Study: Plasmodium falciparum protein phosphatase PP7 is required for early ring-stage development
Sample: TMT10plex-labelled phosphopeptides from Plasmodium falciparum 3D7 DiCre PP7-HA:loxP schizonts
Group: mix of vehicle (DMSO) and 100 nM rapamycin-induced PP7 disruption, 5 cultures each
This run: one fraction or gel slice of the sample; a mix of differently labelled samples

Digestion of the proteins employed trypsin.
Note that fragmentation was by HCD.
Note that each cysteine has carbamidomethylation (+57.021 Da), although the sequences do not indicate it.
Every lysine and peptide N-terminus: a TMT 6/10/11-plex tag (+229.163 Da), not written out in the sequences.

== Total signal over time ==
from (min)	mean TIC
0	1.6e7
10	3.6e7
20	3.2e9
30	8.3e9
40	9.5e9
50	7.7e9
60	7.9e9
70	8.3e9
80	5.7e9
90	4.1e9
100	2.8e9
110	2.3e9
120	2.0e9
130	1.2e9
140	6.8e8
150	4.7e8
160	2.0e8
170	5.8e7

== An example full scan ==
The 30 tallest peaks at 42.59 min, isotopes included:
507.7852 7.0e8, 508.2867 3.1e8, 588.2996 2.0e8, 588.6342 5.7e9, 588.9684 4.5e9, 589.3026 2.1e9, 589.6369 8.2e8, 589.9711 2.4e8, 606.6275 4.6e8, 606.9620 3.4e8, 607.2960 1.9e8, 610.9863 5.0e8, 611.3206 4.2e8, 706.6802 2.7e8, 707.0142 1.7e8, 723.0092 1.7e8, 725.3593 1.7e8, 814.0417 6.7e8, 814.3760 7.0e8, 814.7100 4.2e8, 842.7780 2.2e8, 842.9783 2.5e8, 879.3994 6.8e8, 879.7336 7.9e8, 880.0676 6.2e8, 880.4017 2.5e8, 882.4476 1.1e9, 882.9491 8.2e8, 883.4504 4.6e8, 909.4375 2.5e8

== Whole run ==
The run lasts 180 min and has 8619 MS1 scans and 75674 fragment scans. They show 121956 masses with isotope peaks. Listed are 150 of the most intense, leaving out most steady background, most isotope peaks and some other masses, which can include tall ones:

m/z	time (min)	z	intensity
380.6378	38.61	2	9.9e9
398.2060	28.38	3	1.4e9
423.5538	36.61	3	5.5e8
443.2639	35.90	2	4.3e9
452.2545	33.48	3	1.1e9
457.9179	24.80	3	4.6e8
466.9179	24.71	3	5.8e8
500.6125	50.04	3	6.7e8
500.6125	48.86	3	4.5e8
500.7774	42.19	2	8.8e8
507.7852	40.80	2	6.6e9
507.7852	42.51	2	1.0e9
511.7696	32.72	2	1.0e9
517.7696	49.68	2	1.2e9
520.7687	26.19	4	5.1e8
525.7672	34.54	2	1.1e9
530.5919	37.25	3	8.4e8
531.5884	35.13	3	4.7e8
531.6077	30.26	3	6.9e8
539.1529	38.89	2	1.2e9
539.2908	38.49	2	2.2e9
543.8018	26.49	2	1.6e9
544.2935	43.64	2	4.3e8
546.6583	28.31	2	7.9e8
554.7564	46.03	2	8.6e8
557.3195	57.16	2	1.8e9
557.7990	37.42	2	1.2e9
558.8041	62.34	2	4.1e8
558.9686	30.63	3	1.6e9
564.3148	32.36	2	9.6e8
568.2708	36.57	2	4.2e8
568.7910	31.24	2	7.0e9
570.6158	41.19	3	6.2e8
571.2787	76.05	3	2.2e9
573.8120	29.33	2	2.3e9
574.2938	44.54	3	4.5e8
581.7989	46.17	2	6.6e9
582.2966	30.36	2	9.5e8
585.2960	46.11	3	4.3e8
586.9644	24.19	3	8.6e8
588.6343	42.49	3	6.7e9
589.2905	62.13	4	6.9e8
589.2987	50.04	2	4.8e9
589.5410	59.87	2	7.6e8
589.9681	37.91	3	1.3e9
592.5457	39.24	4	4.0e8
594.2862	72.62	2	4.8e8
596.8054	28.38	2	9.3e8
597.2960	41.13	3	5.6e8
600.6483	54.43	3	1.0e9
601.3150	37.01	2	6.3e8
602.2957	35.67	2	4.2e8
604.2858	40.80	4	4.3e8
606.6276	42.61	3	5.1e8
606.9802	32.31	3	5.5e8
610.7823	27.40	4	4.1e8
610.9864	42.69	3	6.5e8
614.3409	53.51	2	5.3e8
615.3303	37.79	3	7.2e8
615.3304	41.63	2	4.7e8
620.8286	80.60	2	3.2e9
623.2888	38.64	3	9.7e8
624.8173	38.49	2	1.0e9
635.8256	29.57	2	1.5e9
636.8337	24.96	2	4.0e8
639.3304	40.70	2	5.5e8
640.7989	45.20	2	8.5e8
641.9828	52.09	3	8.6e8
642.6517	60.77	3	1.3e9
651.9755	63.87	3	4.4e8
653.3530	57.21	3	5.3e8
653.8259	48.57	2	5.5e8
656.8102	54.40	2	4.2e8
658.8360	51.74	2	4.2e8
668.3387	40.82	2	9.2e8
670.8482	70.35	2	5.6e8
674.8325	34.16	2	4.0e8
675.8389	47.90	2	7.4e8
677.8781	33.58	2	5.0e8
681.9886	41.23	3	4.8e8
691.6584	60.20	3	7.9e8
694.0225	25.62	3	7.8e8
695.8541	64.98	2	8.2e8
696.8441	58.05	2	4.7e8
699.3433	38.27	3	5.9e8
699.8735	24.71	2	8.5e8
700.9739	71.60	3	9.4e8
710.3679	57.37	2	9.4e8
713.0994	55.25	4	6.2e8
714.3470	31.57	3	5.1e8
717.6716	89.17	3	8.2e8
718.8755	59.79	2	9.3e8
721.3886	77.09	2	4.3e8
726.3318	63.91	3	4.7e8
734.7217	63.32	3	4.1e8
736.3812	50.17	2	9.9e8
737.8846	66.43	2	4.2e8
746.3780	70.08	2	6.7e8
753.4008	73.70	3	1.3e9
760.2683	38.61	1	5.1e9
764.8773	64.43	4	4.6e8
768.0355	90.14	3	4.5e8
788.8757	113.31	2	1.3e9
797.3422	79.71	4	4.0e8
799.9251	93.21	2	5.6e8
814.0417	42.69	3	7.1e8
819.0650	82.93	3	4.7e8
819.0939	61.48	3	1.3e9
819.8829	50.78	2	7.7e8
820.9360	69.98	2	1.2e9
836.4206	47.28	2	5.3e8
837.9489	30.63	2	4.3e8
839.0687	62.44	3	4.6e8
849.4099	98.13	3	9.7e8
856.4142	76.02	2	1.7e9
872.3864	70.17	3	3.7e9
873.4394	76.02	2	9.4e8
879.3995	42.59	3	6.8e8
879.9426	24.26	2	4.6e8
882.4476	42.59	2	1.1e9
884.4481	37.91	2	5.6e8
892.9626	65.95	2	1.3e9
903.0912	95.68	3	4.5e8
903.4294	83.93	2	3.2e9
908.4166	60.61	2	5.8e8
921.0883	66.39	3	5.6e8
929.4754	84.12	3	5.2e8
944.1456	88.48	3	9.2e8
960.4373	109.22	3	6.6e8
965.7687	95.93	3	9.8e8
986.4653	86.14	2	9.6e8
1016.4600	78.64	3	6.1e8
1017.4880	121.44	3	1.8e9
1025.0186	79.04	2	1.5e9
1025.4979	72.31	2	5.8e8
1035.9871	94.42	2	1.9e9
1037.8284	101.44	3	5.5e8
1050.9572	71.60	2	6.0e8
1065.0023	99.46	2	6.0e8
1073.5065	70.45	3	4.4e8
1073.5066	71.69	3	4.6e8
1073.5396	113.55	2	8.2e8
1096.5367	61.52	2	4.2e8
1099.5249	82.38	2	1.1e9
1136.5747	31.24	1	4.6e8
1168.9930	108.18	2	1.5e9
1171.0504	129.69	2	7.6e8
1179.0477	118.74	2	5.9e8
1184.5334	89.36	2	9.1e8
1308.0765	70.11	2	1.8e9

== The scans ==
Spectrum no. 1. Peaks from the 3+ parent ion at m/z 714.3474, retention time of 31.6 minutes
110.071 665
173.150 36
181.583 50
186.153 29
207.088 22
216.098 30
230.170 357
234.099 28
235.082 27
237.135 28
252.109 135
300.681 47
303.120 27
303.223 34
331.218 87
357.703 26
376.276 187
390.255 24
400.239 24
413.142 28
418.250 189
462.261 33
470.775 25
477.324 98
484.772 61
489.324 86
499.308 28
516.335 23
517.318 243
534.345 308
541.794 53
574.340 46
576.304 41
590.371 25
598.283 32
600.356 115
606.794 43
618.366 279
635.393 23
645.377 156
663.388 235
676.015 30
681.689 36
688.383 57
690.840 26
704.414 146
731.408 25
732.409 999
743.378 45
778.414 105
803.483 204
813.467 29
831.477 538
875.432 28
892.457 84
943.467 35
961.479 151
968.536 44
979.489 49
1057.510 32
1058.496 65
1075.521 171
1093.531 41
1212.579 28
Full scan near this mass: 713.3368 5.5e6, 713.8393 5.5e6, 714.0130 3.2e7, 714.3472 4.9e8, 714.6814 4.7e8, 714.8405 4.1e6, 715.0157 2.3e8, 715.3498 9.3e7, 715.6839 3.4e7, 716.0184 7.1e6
Assignments: 376.28 is y1, 477.32 is y2, 534.35 is y3, 663.39 is y4, 778.41 is y5, 892.46 is y6, 331.22 is b1, 418.25 is b2, 517.32 is b3, 618.37 is b4, 732.41 is b5, 831.48 is b6, 968.54 is b7, 484.77 is b7^2, 541.79 is b8^2, 516.34 is y3-H2O, 645.38 is y4-H2O, 875.43 is y6-NH3, 961.48 is y7-H3PO4, 1075.52 is y8-H3PO4, 1212.58 is y9-H3PO4, 606.79 is y9-H3PO4^2, 400.24 is b2-H2O, 499.31 is b3-H2O, 600.36 is b4-H2O, 813.47 is b6-H2O, 576.30 is b9-H3PO4^2, 690.84 is b11-H3PO4^2, 303.22 is a1, 390.26 is a2, 489.32 is a3, 590.37 is a4, 704.41 is a5, 803.48 is a6, 681.69 is prec-H3PO4^3, 216.10 is internal TN, 237.14 is internal VH, 252.11 is internal HN, 110.07 is immonium H, 230.17 is intact tag
Peptide: TSVTNVHNS[+79.9663]NDEGTK (0.99)
Source protein: Polyadenylate-binding protein-interacting protein 1, putative (PF3D7_1107300, Q8IIS9)

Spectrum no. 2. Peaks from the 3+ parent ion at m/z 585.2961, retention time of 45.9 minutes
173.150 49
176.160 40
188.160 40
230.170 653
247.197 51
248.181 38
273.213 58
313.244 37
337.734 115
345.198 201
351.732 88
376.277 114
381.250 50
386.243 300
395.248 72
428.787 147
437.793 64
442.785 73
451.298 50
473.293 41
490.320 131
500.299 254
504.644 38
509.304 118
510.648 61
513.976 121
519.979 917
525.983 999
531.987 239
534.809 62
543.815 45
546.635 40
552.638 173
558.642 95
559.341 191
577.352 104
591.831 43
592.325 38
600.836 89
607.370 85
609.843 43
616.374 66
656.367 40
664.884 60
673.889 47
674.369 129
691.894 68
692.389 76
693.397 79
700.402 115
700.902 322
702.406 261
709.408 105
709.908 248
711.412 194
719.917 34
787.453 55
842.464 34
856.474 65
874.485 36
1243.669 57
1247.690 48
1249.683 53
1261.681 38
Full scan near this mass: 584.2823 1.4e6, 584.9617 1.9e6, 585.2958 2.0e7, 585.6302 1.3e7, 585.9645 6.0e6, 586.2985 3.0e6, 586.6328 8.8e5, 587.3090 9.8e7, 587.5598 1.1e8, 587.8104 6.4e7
Assignments: 376.28 is y1, 490.32 is y2, 345.20 is b1, 351.73 is b2^2, 473.29 is y2-NH3, 559.34 is y3-H3PO4, 674.37 is y4-H3PO4, 787.45 is y5-H3PO4, 656.37 is y7-H3PO4^2, 386.24 is b3-H3PO4^2, 442.79 is b4-H3PO4^2, 500.30 is b5-H3PO4^2, 552.64 is prec-H3PO4^3, 230.17 is intact tag
Peptide: DKS[+79.9663]IDS[+79.9663]NK (0.99)
Source protein: Novel putative transporter 1, putative (PF3D7_0104800, Q8I291)

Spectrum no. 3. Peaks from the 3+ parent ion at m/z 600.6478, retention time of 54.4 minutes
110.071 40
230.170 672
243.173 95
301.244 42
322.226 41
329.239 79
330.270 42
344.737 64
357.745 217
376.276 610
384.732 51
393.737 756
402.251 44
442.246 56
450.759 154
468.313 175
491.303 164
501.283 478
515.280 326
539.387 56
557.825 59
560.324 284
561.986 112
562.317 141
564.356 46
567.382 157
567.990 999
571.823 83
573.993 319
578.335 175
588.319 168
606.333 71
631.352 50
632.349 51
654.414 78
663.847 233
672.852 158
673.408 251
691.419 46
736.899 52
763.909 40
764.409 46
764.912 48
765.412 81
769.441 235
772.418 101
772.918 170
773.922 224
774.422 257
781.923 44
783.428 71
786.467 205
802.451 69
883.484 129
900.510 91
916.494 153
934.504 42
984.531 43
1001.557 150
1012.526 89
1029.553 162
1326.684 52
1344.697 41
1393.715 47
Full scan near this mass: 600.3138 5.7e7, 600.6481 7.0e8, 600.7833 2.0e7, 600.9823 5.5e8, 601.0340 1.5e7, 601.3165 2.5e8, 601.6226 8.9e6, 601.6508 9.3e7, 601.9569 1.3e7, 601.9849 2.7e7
Assignments: 376.28 is y1, 491.30 is y2, 329.24 is b1, 243.17 is b2^2, 786.47 is b5, 393.74 is b5^2, 900.51 is b6, 450.76 is b6^2, 1029.55 is b7, 515.28 is b7^2, 571.82 is b8^2, 560.32 is y3-H3PO4, 673.41 is y4-H3PO4, 802.45 is y5-H3PO4, 916.49 is y6-H3PO4, 468.31 is b2-NH3, 567.38 is b3-NH3, 654.41 is b4-NH3, 769.44 is b5-NH3, 384.73 is b5-H2O^2, 883.48 is b6-NH3, 442.25 is b6-NH3^2, 1012.53 is b7-NH3, 606.33 is b9-H3PO4^2, 1326.68 is b10-H3PO4, 663.85 is b10-H3PO4^2, 301.24 is a1, 1001.56 is a7, 567.99 is prec-H3PO4^3, 230.17 is intact tag
Peptide: VRVSDNELS[+79.9663]DK (0.99)
Source protein: Eukaryotic translation initiation factor 3 subunit B (PF3D7_0517700, Q8I3T1)

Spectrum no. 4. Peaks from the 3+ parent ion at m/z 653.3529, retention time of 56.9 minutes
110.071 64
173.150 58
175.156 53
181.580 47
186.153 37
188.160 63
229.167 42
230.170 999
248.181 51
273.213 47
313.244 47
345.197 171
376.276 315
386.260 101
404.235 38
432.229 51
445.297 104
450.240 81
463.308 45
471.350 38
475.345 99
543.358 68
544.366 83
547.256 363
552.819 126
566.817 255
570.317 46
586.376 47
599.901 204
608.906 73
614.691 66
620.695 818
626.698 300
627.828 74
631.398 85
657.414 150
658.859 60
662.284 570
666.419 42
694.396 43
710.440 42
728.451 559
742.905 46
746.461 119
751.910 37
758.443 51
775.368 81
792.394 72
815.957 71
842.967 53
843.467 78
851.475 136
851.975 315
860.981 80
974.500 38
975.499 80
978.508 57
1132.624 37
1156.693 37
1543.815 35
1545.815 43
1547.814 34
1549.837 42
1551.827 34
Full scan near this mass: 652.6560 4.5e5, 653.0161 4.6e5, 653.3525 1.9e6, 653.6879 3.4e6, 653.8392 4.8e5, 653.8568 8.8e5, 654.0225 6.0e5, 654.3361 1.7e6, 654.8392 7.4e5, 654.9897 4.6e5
Assignments: 376.28 is y1, 345.20 is b1, 432.23 is b2, 547.26 is b3, 662.28 is b4, 775.37 is b5, 1132.62 is b6, 566.82 is b6^2, 658.86 is b8^2, 445.30 is y2-H3PO4, 544.37 is y3-H3PO4, 631.40 is y4-H3PO4, 728.45 is y5-H3PO4, 543.36 is y6-H3PO4^2, 599.90 is y7-H3PO4^2, 657.41 is y8-H3PO4^2, 758.44 is y10-H3PO4^2, 742.91 is b10-H3PO4^2, 404.24 is a2, 620.70 is prec-H3PO4^3, 471.35 is internal IK, 586.38 is internal DIK, 230.17 is intact tag
Peptide: DSDDIKPSVS[+79.9663]K (0.75) / DSDDIKPS[+79.9663]VSK (0.25)
Source protein: P-type sodium-transporting ATPase4 (ATP4, A0A143ZZK9)

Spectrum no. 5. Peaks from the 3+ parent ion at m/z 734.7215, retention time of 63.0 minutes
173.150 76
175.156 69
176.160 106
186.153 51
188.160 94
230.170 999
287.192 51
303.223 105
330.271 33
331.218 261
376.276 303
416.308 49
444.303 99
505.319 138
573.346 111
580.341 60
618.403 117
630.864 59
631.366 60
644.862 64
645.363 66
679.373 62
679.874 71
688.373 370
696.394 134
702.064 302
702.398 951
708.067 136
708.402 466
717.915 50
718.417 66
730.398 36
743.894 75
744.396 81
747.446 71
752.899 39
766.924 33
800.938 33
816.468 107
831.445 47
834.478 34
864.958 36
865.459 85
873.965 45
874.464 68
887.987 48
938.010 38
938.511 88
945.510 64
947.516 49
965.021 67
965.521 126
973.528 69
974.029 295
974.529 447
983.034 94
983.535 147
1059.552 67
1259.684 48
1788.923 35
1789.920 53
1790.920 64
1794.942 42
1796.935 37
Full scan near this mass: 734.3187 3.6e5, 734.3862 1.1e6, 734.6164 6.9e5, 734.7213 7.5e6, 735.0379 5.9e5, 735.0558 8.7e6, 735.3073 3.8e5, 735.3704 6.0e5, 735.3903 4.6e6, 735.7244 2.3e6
Assignments: 376.28 is y1, 505.32 is y2, 618.40 is y3, 747.45 is y4, 331.22 is b1, 444.30 is b2, 573.35 is b3, 688.37 is b4, 580.34 is b6^2, 644.86 is b7^2, 816.47 is y5-H3PO4, 945.51 is y6-H3PO4, 1059.55 is y7-H3PO4, 679.37 is b8-H3PO4^2, 743.89 is b9-H3PO4^2, 864.96 is b11-H3PO4^2, 303.22 is a1, 416.31 is a2, 702.06 is prec-H3PO4^3, 230.17 is intact tag, 645.36 is b7^2+i, 679.87 is b8-H3PO4^2+i, 744.40 is b9-H3PO4^2+i
Peptide: TIEDKNES[+79.9663]ELEK (0.99)
Source protein: Uncharacterized protein (PF3D7_1327300, A0A5K1K8E0)

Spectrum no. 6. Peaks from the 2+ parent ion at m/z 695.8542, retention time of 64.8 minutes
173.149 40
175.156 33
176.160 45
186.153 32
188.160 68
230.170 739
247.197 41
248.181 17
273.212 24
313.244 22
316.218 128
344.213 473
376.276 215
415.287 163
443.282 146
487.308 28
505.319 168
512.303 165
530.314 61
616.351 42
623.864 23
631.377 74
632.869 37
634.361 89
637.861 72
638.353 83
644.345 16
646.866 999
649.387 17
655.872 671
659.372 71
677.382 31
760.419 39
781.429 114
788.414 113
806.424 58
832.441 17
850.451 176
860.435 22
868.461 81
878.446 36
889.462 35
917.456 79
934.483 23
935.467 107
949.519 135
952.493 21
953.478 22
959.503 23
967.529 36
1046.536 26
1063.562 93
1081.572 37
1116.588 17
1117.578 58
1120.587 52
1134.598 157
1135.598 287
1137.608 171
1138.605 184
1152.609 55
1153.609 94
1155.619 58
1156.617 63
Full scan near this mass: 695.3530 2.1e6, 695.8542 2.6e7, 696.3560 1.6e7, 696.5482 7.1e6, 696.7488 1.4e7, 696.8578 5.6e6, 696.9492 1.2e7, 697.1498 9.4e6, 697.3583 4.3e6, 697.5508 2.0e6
Assignments: 376.28 is y1, 505.32 is y2, 634.36 is y3, 781.43 is y4, 344.21 is b1, 443.28 is b2, 487.31 is y2-H2O, 616.35 is y3-H2O, 850.45 is y5-H3PO4, 949.52 is y6-H3PO4, 512.30 is b3-H3PO4, 659.37 is b4-H3PO4, 788.41 is b5-H3PO4, 917.46 is b6-H3PO4, 316.22 is a1, 415.29 is a2, 646.87 is prec-H3PO4^2, 230.17 is intact tag
Peptide: NVS[+79.9663]FEEK (0.99)
Source protein: LEM3/CDC50 family protein, putative (PF3D7_1029400, Q8IJB1)

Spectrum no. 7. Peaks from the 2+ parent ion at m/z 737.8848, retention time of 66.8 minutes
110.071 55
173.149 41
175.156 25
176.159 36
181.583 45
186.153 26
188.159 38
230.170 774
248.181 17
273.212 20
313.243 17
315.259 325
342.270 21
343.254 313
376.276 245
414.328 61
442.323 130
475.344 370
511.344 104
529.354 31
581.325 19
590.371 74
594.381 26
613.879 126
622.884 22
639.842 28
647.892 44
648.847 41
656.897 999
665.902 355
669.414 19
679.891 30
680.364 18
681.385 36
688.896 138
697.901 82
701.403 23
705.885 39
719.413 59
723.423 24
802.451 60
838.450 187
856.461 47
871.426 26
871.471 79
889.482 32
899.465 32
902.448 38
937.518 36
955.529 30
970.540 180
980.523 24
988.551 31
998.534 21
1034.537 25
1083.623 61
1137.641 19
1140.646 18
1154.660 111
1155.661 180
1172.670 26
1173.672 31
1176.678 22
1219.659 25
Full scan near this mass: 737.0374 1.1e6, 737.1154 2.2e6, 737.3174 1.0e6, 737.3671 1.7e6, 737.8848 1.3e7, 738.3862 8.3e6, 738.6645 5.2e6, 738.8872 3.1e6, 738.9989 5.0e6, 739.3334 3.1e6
Assignments: 376.28 is y1, 475.34 is y2, 590.37 is y3, 719.41 is y4, 343.25 is b1, 442.32 is b2, 701.40 is y4-H2O, 802.45 is y5-CH4SO, 1034.54 is y7-H3PO4, 511.34 is b3-H3PO4, 902.45 is b6-H3PO4, 315.26 is a1, 414.33 is a2, 581.33 is a3, 688.90 is prec-H3PO4^2, 705.89 is prec-CH4SO^2, 230.17 is intact tag
Peptide: IVS[+79.9663]M[+15.9949]EDVK (0.99)
Source protein: Niemann-Pick type C1-related protein (NCR1, Q8I266)

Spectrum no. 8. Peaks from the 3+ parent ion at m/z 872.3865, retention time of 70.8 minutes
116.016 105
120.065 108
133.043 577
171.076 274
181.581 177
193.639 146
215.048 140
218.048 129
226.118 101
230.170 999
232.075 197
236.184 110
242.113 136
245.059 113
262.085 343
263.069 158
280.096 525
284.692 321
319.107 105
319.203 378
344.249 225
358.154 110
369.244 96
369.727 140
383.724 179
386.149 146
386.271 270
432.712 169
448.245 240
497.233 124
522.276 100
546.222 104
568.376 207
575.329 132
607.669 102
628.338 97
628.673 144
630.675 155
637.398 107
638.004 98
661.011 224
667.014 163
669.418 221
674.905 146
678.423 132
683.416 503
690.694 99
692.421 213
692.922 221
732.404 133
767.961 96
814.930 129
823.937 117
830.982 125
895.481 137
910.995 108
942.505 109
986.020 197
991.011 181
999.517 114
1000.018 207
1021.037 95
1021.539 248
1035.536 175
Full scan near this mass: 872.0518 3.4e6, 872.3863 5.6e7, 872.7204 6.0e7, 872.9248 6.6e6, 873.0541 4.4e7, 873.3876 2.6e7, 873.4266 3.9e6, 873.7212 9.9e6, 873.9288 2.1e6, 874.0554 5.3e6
Assignments: 120.07 is y1, 280.10 is y2, 386.27 is b1, 193.64 is b1^2, 546.22 is b6^2, 262.09 is y2-H2O, 568.38 is b3-H3PO4, 284.69 is b3-H3PO4^2, 432.71 is b5-H3PO4^2, 497.23 is b6-H3PO4^2, 732.40 is b8-H3PO4^2, 226.12 is internal PAG, 319.11 is internal CSA, 386.15 is internal PAGC, 133.04 is immonium C(cam), 230.17 is intact tag
Peptide: RLS[+79.9663]S[+79.9663]EEIKPAGCCSAACT (0.90)
Source protein: Inner membrane complex protein 1c, putative (PF3D7_1003600, Q8IK01)

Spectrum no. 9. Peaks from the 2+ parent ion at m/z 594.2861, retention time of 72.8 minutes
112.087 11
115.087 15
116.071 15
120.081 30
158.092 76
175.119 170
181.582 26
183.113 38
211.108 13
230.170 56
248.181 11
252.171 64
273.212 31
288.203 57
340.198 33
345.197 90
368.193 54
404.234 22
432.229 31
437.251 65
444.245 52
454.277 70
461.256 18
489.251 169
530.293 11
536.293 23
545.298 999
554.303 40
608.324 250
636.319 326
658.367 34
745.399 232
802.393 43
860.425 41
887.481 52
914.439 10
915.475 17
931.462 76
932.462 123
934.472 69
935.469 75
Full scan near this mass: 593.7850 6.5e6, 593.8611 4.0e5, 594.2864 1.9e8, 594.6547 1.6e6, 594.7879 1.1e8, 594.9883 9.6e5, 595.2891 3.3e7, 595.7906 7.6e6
Assignments: 175.12 is y1, 288.20 is y2, 345.20 is b1, 432.23 is b2, 489.25 is b3, 636.32 is b4, 158.09 is y1-NH3, 454.28 is y4-H3PO4, 658.37 is y6-H3PO4, 745.40 is y7-H3PO4, 802.39 is b6-H3PO4, 915.48 is b7-H3PO4, 404.23 is a2, 461.26 is a3, 608.32 is a4, 545.30 is prec-H3PO4^2, 112.09 is immonium R-NH3, 120.08 is immonium F, 230.17 is intact tag
Peptide: DSGFPS[+79.9663]IR (0.99)
Source protein: Inner membrane complex protein 1g, putative (PF3D7_0525800, Q8I3K7)

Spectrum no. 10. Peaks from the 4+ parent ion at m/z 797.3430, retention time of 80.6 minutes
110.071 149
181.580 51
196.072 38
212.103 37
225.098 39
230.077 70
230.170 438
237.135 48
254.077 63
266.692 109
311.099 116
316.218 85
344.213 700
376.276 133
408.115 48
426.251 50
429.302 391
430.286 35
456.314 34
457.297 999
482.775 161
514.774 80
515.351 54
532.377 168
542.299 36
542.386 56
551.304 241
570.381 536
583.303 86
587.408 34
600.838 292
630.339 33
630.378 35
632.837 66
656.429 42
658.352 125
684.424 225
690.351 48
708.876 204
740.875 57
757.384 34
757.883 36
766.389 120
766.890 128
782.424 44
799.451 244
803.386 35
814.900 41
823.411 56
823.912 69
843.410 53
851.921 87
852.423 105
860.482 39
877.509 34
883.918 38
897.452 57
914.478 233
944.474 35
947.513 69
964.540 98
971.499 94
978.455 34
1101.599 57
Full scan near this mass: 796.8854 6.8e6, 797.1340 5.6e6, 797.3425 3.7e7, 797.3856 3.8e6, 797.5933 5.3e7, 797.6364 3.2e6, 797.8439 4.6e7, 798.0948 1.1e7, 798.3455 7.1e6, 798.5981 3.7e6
Assignments: 376.28 is y1, 532.38 is y2, 266.69 is y2^2, 514.77 is y6^2, 583.30 is y7^2, 632.84 is y8^2, 690.35 is y9^2, 740.88 is y10^2, 883.92 is y13^2, 344.21 is b1, 457.30 is b2, 570.38 is b3, 684.42 is b4, 799.45 is b5, 914.48 is b6, 971.50 is b7, 515.35 is y2-NH3, 630.38 is y3-NH3, 877.51 is y5-CH4SO, 964.54 is y6-CH4SO, 482.78 is y6-CH4SO^2, 1101.60 is y7-CH4SO, 551.30 is y7-CH4SO^2, 600.84 is y8-CH4SO^2, 658.35 is y9-CH4SO^2, 708.88 is y10-CH4SO^2, 851.92 is y13-CH4SO^2, 782.42 is b5-NH3, 897.45 is b6-NH3, 316.22 is a1, 429.30 is a2, 542.39 is a3, 656.43 is a4, 225.10 is internal HS, 230.08 is internal ND, 237.14 is internal VH, 110.07 is immonium H, 230.17 is intact tag, 852.42 is y13-CH4SO^2+i
Peptide: NILNDDGS[+79.9663]S[+79.9663]DGNDTDVHSM[+15.9949]FDRK (0.98)
Source protein: cAMP-dependent protein kinase regulatory subunit (PF3D7_1223100, Q7KQK0)

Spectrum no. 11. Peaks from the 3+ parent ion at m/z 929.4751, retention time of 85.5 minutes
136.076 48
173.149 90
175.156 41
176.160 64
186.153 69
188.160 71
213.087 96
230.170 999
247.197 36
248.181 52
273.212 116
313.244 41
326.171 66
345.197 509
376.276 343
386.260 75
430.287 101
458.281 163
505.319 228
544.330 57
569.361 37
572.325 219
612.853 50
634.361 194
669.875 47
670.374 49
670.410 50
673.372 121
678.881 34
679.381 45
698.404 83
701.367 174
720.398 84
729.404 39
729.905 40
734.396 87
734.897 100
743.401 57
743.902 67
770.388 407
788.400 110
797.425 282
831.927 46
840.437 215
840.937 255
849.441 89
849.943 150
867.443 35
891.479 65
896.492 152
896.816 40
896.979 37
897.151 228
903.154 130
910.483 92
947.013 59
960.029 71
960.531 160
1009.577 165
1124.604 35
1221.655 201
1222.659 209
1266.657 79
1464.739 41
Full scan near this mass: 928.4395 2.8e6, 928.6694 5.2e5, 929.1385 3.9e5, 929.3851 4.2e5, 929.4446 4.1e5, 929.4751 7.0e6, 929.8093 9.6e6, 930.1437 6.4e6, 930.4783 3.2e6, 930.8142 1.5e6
Assignments: 376.28 is y1, 505.32 is y2, 634.36 is y3, 797.43 is y4, 896.49 is y5, 1009.58 is y6, 1124.60 is y7, 1221.66 is y8, 1464.74 is y10, 960.03 is y12^2, 345.20 is b1, 458.28 is b2, 572.33 is b3, 701.37 is b4, 770.39 is b5-H3PO4, 867.44 is b6-H3PO4, 612.85 is b7-H3PO4^2, 669.88 is b8-H3PO4^2, 734.40 is b9-H3PO4^2, 840.44 is b11-H3PO4^2, 896.98 is b12-H3PO4^2, 430.29 is a2, 544.33 is a3, 673.37 is a4, 896.82 is prec-H3PO4^3, 213.09 is internal PD, 326.17 is internal PDI, 569.36 is internal PKN, 698.40 is internal PKNE, 910.48 is internal PKNEPD, 136.08 is immonium Y, 230.17 is intact tag, 670.37 is b8-H3PO4^2+i, 734.90 is b9-H3PO4^2+i, 840.94 is b11-H3PO4^2+i, 960.53 is y12^2+i, 1222.66 is y8+i
Peptide: DLNES[+79.9663]PKNEPDIVYEEK (0.99)
Source protein: Uncharacterized protein (PF3D7_1445700, Q8IL16)

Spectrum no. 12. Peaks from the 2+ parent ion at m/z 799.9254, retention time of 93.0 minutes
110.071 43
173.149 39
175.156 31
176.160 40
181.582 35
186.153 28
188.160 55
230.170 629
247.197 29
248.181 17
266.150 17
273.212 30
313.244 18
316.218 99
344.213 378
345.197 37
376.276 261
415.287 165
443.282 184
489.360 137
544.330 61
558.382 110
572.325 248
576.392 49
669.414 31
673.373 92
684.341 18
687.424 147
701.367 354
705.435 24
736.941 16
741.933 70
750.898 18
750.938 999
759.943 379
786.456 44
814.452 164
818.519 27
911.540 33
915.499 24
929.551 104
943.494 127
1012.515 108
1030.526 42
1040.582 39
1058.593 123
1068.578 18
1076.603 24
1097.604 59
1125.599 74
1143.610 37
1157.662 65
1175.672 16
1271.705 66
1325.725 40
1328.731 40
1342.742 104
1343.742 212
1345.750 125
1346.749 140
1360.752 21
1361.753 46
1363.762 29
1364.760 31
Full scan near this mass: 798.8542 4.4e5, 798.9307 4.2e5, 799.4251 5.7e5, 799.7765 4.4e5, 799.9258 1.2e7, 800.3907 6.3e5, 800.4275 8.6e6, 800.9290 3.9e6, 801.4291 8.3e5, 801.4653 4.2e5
Assignments: 376.28 is y1, 489.36 is y2, 344.21 is b1, 443.28 is b2, 572.33 is b3, 701.37 is b4, 814.45 is b5, 943.49 is b6, 558.38 is y3-H3PO4, 687.42 is y4-H3PO4, 929.55 is y6-H3PO4, 1058.59 is y7-H3PO4, 1157.66 is y8-H3PO4, 684.34 is b4-NH3, 1012.52 is b7-H3PO4, 1125.60 is b8-H3PO4, 316.22 is a1, 415.29 is a2, 544.33 is a3, 673.37 is a4, 786.46 is a5, 915.50 is a6, 750.94 is prec-H3PO4^2, 230.17 is intact tag
Peptide: NVEELES[+79.9663]LK (0.99)
Source protein: V-type proton ATPase subunit a, putative (PF3D7_0806800, Q8IAQ8)

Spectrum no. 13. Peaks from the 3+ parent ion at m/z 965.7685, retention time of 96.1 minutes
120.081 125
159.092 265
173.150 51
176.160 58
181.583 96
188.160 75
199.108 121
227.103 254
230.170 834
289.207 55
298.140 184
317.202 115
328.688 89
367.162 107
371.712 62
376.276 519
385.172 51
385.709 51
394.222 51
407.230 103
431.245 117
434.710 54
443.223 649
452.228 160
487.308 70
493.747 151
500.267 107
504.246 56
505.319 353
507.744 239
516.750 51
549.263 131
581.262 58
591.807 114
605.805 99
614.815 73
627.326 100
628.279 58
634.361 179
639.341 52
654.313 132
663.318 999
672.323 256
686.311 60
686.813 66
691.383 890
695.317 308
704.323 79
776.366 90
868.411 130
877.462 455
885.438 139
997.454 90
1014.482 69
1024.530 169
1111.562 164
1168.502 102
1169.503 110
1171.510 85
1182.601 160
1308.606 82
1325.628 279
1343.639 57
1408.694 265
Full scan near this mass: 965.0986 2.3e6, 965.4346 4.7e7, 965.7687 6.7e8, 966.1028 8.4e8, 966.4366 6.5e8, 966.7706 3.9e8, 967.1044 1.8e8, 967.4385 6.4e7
Assignments: 376.28 is y1, 505.32 is y2, 634.36 is y3, 691.38 is y4, 877.46 is y5, 1024.53 is y6, 1111.56 is y7, 1182.60 is y8, 591.81 is y8^2, 1408.69 is y10, 317.20 is b1, 431.25 is b2, 487.31 is y2-H2O, 500.27 is b3-H3PO4, 328.69 is b4-H3PO4^2, 385.71 is b5-H3PO4^2, 885.44 is b6-H3PO4, 443.22 is b6-H3PO4^2, 1014.48 is b7-H3PO4, 507.74 is b7-H3PO4^2, 581.26 is b8-H3PO4^2, 695.32 is b10-H3PO4^2, 289.21 is a1, 199.11 is internal PE-CO, 227.10 is internal PE, 298.14 is internal PEA, 385.17 is internal PEAS, 120.08 is immonium F, 159.09 is immonium W, 230.17 is intact tag
Peptide: SNS[+79.9663]RNDEM[+15.9949]LDPEASFWGEEK (0.98)
Source protein: Apical membrane antigen 1 (PF3D7_1133400, Q7KQK5)

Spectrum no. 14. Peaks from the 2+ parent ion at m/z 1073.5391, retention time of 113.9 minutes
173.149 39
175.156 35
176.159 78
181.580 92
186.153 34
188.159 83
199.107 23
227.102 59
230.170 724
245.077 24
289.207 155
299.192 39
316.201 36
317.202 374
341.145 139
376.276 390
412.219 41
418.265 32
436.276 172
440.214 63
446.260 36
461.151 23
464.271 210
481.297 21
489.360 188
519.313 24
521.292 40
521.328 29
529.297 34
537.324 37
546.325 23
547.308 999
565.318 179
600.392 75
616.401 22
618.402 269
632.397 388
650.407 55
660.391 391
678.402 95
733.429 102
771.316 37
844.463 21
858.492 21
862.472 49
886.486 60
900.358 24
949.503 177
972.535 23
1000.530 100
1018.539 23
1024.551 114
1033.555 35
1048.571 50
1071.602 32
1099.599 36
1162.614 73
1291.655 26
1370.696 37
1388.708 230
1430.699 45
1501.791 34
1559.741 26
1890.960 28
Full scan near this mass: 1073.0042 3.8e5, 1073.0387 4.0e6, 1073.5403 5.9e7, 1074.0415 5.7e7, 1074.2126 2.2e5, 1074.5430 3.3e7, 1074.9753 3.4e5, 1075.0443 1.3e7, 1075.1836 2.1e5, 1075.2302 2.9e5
Assignments: 376.28 is y1, 489.36 is y2, 618.40 is y3, 733.43 is y4, 862.47 is y5, 949.50 is y6, 1048.57 is y7, 1162.61 is y8, 1291.66 is y9, 1388.71 is y10, 1501.79 is y11, 317.20 is b1, 464.27 is b2, 600.39 is y3-H2O, 844.46 is y5-H2O, 1370.70 is y10-H2O, 446.26 is b2-H2O, 547.31 is b3-H3PO4, 660.39 is b4-H3PO4, 886.49 is b6-H3PO4, 1000.53 is b7-H3PO4, 1099.60 is b8-H3PO4, 1430.70 is b11-H3PO4, 1559.74 is b12-H3PO4, 289.21 is a1, 436.28 is a2, 1024.55 is prec-H3PO4^2, 199.11 is internal PE-CO, 227.10 is internal PE, 245.08 is internal ED, 341.15 is internal PEN, 440.21 is internal PENV, 461.15 is internal SEDE, 230.17 is intact tag
Peptide: SFT[+79.9663]LPENVSEDEIK (0.99)
Source protein: Small heat shock protein, putative (PF3D7_1304500, Q8IES0)

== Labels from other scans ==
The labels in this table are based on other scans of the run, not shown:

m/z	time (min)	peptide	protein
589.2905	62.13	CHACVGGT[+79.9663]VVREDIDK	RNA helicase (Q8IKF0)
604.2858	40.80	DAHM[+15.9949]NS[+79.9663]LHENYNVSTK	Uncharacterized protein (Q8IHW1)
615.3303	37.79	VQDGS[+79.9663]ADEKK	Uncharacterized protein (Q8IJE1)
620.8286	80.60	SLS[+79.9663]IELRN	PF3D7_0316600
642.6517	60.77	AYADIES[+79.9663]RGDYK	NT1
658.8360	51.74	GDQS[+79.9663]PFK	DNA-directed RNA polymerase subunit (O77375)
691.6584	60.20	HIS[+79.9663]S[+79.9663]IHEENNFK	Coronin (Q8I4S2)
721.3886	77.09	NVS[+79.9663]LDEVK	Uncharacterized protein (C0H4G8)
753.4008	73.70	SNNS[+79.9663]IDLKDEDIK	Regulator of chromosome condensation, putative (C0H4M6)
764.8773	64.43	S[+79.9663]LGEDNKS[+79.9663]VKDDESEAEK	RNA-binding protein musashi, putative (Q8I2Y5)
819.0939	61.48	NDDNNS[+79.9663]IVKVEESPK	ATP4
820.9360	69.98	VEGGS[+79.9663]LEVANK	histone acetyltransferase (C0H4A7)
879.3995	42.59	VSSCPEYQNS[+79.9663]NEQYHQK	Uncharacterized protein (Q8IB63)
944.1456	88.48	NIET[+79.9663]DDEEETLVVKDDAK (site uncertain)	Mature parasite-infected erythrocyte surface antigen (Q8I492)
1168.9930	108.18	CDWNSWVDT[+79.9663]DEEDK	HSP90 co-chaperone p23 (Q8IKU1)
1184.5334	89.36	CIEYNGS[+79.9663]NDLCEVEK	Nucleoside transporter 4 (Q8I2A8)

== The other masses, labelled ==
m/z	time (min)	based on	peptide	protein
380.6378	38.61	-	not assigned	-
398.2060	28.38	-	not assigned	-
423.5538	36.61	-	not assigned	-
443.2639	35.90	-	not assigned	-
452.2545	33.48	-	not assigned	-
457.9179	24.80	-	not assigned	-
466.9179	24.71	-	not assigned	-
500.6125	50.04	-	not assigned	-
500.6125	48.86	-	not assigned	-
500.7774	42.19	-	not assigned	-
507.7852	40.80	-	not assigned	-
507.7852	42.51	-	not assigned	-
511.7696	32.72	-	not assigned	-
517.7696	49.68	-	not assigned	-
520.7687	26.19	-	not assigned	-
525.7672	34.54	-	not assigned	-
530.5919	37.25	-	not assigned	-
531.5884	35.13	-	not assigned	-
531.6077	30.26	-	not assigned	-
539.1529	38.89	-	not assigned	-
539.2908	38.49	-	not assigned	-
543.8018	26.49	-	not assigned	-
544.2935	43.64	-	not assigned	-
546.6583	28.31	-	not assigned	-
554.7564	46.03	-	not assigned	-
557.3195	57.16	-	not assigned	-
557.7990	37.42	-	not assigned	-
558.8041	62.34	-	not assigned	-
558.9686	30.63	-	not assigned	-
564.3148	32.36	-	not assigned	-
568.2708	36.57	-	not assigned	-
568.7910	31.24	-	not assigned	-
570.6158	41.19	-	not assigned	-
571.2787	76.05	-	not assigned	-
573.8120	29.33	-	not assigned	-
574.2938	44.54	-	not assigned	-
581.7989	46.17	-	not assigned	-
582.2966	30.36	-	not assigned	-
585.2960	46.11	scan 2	DKS[+79.9663]IDS[+79.9663]NK	Novel putative transporter 1, putative (Q8I291)
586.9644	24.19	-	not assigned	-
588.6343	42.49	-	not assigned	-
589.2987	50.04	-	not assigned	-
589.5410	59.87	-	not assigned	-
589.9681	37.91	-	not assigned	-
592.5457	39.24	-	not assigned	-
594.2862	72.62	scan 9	DSGFPS[+79.9663]IR	Inner membrane complex protein 1g, putative (Q8I3K7)
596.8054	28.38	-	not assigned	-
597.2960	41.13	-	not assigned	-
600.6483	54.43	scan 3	VRVSDNELS[+79.9663]DK	Eukaryotic translation initiation factor 3 subunit B (Q8I3T1)
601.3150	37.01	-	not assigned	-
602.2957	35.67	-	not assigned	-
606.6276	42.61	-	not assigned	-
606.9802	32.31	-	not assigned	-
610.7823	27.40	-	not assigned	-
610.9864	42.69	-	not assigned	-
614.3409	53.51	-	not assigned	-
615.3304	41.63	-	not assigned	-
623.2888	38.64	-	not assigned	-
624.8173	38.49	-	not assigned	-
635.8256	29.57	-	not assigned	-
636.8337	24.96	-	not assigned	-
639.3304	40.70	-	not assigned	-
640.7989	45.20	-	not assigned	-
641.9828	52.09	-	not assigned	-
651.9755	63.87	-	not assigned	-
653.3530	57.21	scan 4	DSDDIKPSVS[+79.9663]K (site uncertain)	ATP4
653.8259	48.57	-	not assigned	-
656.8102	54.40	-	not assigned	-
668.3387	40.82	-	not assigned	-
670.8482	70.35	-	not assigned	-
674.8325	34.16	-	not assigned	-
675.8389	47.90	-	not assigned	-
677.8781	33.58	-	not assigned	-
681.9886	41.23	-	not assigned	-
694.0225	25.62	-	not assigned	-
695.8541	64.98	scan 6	NVS[+79.9663]FEEK	LEM3/CDC50 family protein, putative (Q8IJB1)
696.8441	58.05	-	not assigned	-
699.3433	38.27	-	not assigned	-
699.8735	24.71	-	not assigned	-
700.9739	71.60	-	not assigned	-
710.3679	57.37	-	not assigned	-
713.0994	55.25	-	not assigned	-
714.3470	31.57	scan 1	TSVTNVHNS[+79.9663]NDEGTK	Polyadenylate-binding protein-interacting protein 1, putative (Q8IIS9)
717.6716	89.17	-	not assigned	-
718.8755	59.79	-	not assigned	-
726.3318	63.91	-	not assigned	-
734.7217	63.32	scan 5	TIEDKNES[+79.9663]ELEK	Uncharacterized protein (A0A5K1K8E0)
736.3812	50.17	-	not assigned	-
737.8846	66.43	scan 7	IVS[+79.9663]M[+15.9949]EDVK	NCR1
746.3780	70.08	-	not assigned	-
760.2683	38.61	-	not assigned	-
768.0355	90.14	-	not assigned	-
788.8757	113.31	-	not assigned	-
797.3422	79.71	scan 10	NILNDDGS[+79.9663]S[+79.9663]DGNDTDVHSM[+15.9949]FDRK	cAMP-dependent protein kinase regulatory subunit (Q7KQK0)
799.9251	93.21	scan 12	NVEELES[+79.9663]LK	V-type proton ATPase subunit a, putative (Q8IAQ8)
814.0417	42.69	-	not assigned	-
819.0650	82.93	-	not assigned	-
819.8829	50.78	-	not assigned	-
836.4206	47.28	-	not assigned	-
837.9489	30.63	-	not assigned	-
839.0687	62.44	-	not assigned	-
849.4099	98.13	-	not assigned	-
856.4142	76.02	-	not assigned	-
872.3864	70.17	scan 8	RLS[+79.9663]S[+79.9663]EEIKPAGCCSAACT	Inner membrane complex protein 1c, putative (Q8IK01)
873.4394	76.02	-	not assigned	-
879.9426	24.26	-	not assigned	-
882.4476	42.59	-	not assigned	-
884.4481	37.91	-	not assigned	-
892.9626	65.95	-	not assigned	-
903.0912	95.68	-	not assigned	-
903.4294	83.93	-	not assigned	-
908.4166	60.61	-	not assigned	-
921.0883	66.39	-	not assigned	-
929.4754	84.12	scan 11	DLNES[+79.9663]PKNEPDIVYEEK	Uncharacterized protein (Q8IL16)
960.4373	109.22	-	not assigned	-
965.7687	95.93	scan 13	SNS[+79.9663]RNDEM[+15.9949]LDPEASFWGEEK	Apical membrane antigen 1 (Q7KQK5)
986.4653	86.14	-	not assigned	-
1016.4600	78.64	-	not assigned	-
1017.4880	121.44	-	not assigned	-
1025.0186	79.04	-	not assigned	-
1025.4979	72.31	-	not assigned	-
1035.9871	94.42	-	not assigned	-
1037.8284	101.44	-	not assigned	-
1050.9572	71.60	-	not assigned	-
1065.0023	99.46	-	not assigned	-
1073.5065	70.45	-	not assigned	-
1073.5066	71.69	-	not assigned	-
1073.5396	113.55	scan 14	SFT[+79.9663]LPENVSEDEIK	Small heat shock protein, putative (Q8IES0)
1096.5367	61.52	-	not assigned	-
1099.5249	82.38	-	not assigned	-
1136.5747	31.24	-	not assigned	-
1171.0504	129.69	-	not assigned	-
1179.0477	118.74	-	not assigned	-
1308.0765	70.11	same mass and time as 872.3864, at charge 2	RLS[+79.9663]S[+79.9663]EEIKPAGCCSAACT	Inner membrane complex protein 1c, putative (Q8IK01)

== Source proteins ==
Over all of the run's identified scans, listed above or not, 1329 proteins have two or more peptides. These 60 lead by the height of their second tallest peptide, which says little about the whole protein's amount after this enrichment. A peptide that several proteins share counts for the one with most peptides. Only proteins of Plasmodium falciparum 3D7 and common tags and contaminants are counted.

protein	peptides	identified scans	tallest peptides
P-type sodium-transporting ATPase4 (ATP4, A0A143ZZK9)	10	23	1.3e9 5.3e8 8.9e7
Polyadenylate-binding protein-interacting protein 1, putative (PF3D7_1107300, Q8IIS9)	53	127	5.6e8 5.1e8 2.0e8
Uncharacterized protein (PF3D7_1140400, Q8IHW1)	5	42	1.5e9 4.3e8 3.9e6
Nucleoside transporter 4 (PF3D7_0103200, Q8I2A8)	2	20	9.1e8 4.2e8
Inner membrane complex protein 1g, putative (PF3D7_0525800, Q8I3K7)	11	38	4.8e8 3.9e8 1.5e8
CCAAT-box DNA binding protein subunit B (PF3D7_0618000, C6KT20)	25	114	4.8e8 3.3e8 2.6e8
Nucleoside transporter 1 (NT1, Q8IDM6)	3	12	1.3e9 3.3e8 7.4e6
Serine/arginine-rich splicing factor 4 (PF3D7_1022400, Q8IJI0)	25	58	3.5e8 2.9e8 1.6e8
Niemann-Pick type C1-related protein (NCR1, Q8I266)	12	36	4.2e8 2.9e8 1.1e8
Regulator of chromosome condensation, putative (PF3D7_0711500, C0H4M6)	13	30	1.3e9 2.4e8 2.6e7
26S proteasome regulatory subunit RPN10, putative (PF3D7_0807800, Q8IAR6)	10	17	2.4e8 2.3e8 8.9e6
Coronin (PF3D7_1251200, Q8I4S2)	16	188	7.9e8 2.2e8 5.0e7
RNA-binding protein musashi, putative (PF3D7_0916700, Q8I2Y5)	15	76	4.6e8 1.9e8 1.2e8
Novel putative transporter 1, putative (PF3D7_0104800, Q8I291)	8	46	4.3e8 1.9e8 1.2e8
Transformer-2 protein homolog beta, putative (PF3D7_1002400.1, Q8IK12)	9	31	3.1e8 1.9e8 7.9e7
Uncharacterized protein (PF3D7_1327300, A0A5K1K8E0)	21	36	4.1e8 1.8e8 6.2e7
14-3-3 protein I (14-3-3I, C0H4V6)	11	87	3.6e8 1.7e8 3.6e7
Probable cytosolic iron-sulfur protein assembly protein CIAO1 homolog (PF3D7_1209400, Q8I5V5)	18	32	3.8e8 1.7e8 1.7e8
Uncharacterized protein (PF3D7_1445700, Q8IL16)	14	38	5.2e8 1.6e8 3.0e7
RNA-binding protein, putative (PF3D7_1110400, Q8IIQ7)	43	85	1.6e8 1.5e8 1.5e8
histone acetyltransferase (PF3D7_0416400, C0H4A7)	19	43	1.2e9 1.5e8 3.2e7
Myosin E, putative (PF3D7_0613900, C6KSY1)	26	166	2.0e8 1.3e8 2.7e7
Early transcribed membrane protein 5 (PF3D7_0532100, A0A5K1K7X4)	7	39	1.8e8 1.3e8 4.9e7
Uncharacterized protein (PF3D7_0822900, Q8IB63)	33	153	6.8e8 1.2e8 1.0e8
Ubiquitin carboxyl-terminal hydrolase 1, putative (PF3D7_0104300, Q8I296)	45	89	1.8e8 1.2e8 3.9e7
peptidylprolyl isomerase (PF3D7_0812500, Q8IAW1)	38	77	2.1e8 1.2e8 5.7e7
Glideosome-associated protein 45 (GAP45, Q8I5I8)	16	66	3.1e8 1.2e8 5.4e7
Protein transport protein SEC7, putative (PF3D7_1442900, Q8IL42)	34	59	1.4e8 1.2e8 4.7e7
Merozoite surface protein 2 (MSP2, P50498)	10	17	2.7e8 1.2e8 7.2e7
Major facilitator superfamily-related transporter, putative (PF3D7_0614300, C6KSY4)	26	95	2.2e8 1.1e8 5.2e7
Uncharacterized protein (PF3D7_0606000, C6KSQ8)	23	49	4.6e8 1.1e8 2.1e7
Uncharacterized protein (PF3D7_1237900, Q8I544)	14	38	2.3e8 1.1e8 3.2e7
HECT-type E3 ubiquitin transferase (PF3D7_0704600, C0H4K6)	22	37	1.3e8 1.1e8 3.2e7
Adenylyl cyclase beta (PF3D7_0802600, C0H4R1)	16	33	1.3e8 1.1e8 3.3e7
DNA/RNA-binding protein ALBA2 (ALBA2, Q8IDN4)	7	30	3.5e8 1.1e8 6.4e6
histone acetyltransferase (PF3D7_0823300, Q8IB67)	11	24	1.8e8 1.1e8 6.0e7
Rhomboid-like protease (PF3D7_0506900, Q8I433)	11	24	2.4e8 1.1e8 3.3e7
Protein CINCH (PF3D7_0407800, Q9U0K8)	41	97	3.0e8 1.0e8 9.5e7
Copper-transporting ATPase (PF3D7_0904900, Q8I3A0)	15	23	1.3e8 1.0e8 3.4e7
Mature parasite-infected erythrocyte surface antigen (PF3D7_0500800, Q8I492)	33	83	9.2e8 9.9e7 2.8e7
START domain-containing protein (PF3D7_0911100, Q8I341)	17	48	1.4e8 9.4e7 1.4e7
Uncharacterized protein (PF3D7_1121100, Q8IIF6)	9	29	2.1e8 9.4e7 3.7e7
Rhoptry protein (PF3D7_1229300, Q8I5C6)	14	27	9.6e7 9.1e7 3.2e7
Clathrin light chain (PF3D7_1435500, Q8ILA9)	6	12	1.5e8 9.1e7 4.3e7
Eukaryotic translation initiation factor 3 subunit A (PF3D7_1212700, Q8I5S6)	13	30	1.7e8 8.8e7 6.7e7
Eukaryotic translation initiation factor 3 subunit B (PF3D7_0517700, Q8I3T1)	5	22	1.0e9 8.5e7 5.3e7
Regulator of chromosome condensation, putative (PF3D7_0418600, Q8I1Q1)	18	28	1.1e8 8.3e7 5.0e7
Uncharacterized protein (PF3D7_0529400.1, A0A143ZXE1)	16	53	3.2e8 8.1e7 4.6e7
Ubiquitin-like protein, putative (PF3D7_0922100, Q8I2T2)	24	65	1.2e8 8.0e7 3.0e7
DNA topoisomerase 2 (PF3D7_1433500, Q8ILC8)	12	53	2.4e8 7.9e7 9.5e6
Uncharacterized protein (PF3D7_0530300, C0H4G8)	10	13	4.3e8 7.9e7 7.8e7
RNA-binding protein, putative (PF3D7_1004400, Q8IJZ3)	27	49	1.3e8 7.7e7 6.9e7
Chorein N-terminal domain-containing protein (PF3D7_0522400, C0H4F8)	38	54	1.1e8 7.4e7 2.3e7
Heat shock protein 90 (PF3D7_0708400, Q8IC05)	16	42	9.3e7 7.1e7 5.2e7
Replication factor C subunit 1 (PF3D7_0219600, O96271)	10	38	8.5e7 7.0e7 5.1e7
Heterochromatin protein 1 (PF3D7_1220900, Q8I5K4)	14	35	1.1e8 6.9e7 4.0e7
Trophozoite exported protein 1 (TEX1, Q6LFN2)	11	21	2.6e8 6.9e7 4.4e7
Uncharacterized protein (PF3D7_0308300, O77324)	15	64	7.9e7 6.8e7 2.8e7
AP2 domain transcription factor, putative (PF3D7_1107800, Q8IIS4)	21	45	3.7e8 6.7e7 3.7e7
V-type proton ATPase subunit a, putative (PF3D7_0806800, Q8IAQ8)	11	47	5.6e8 6.6e7 1.2e7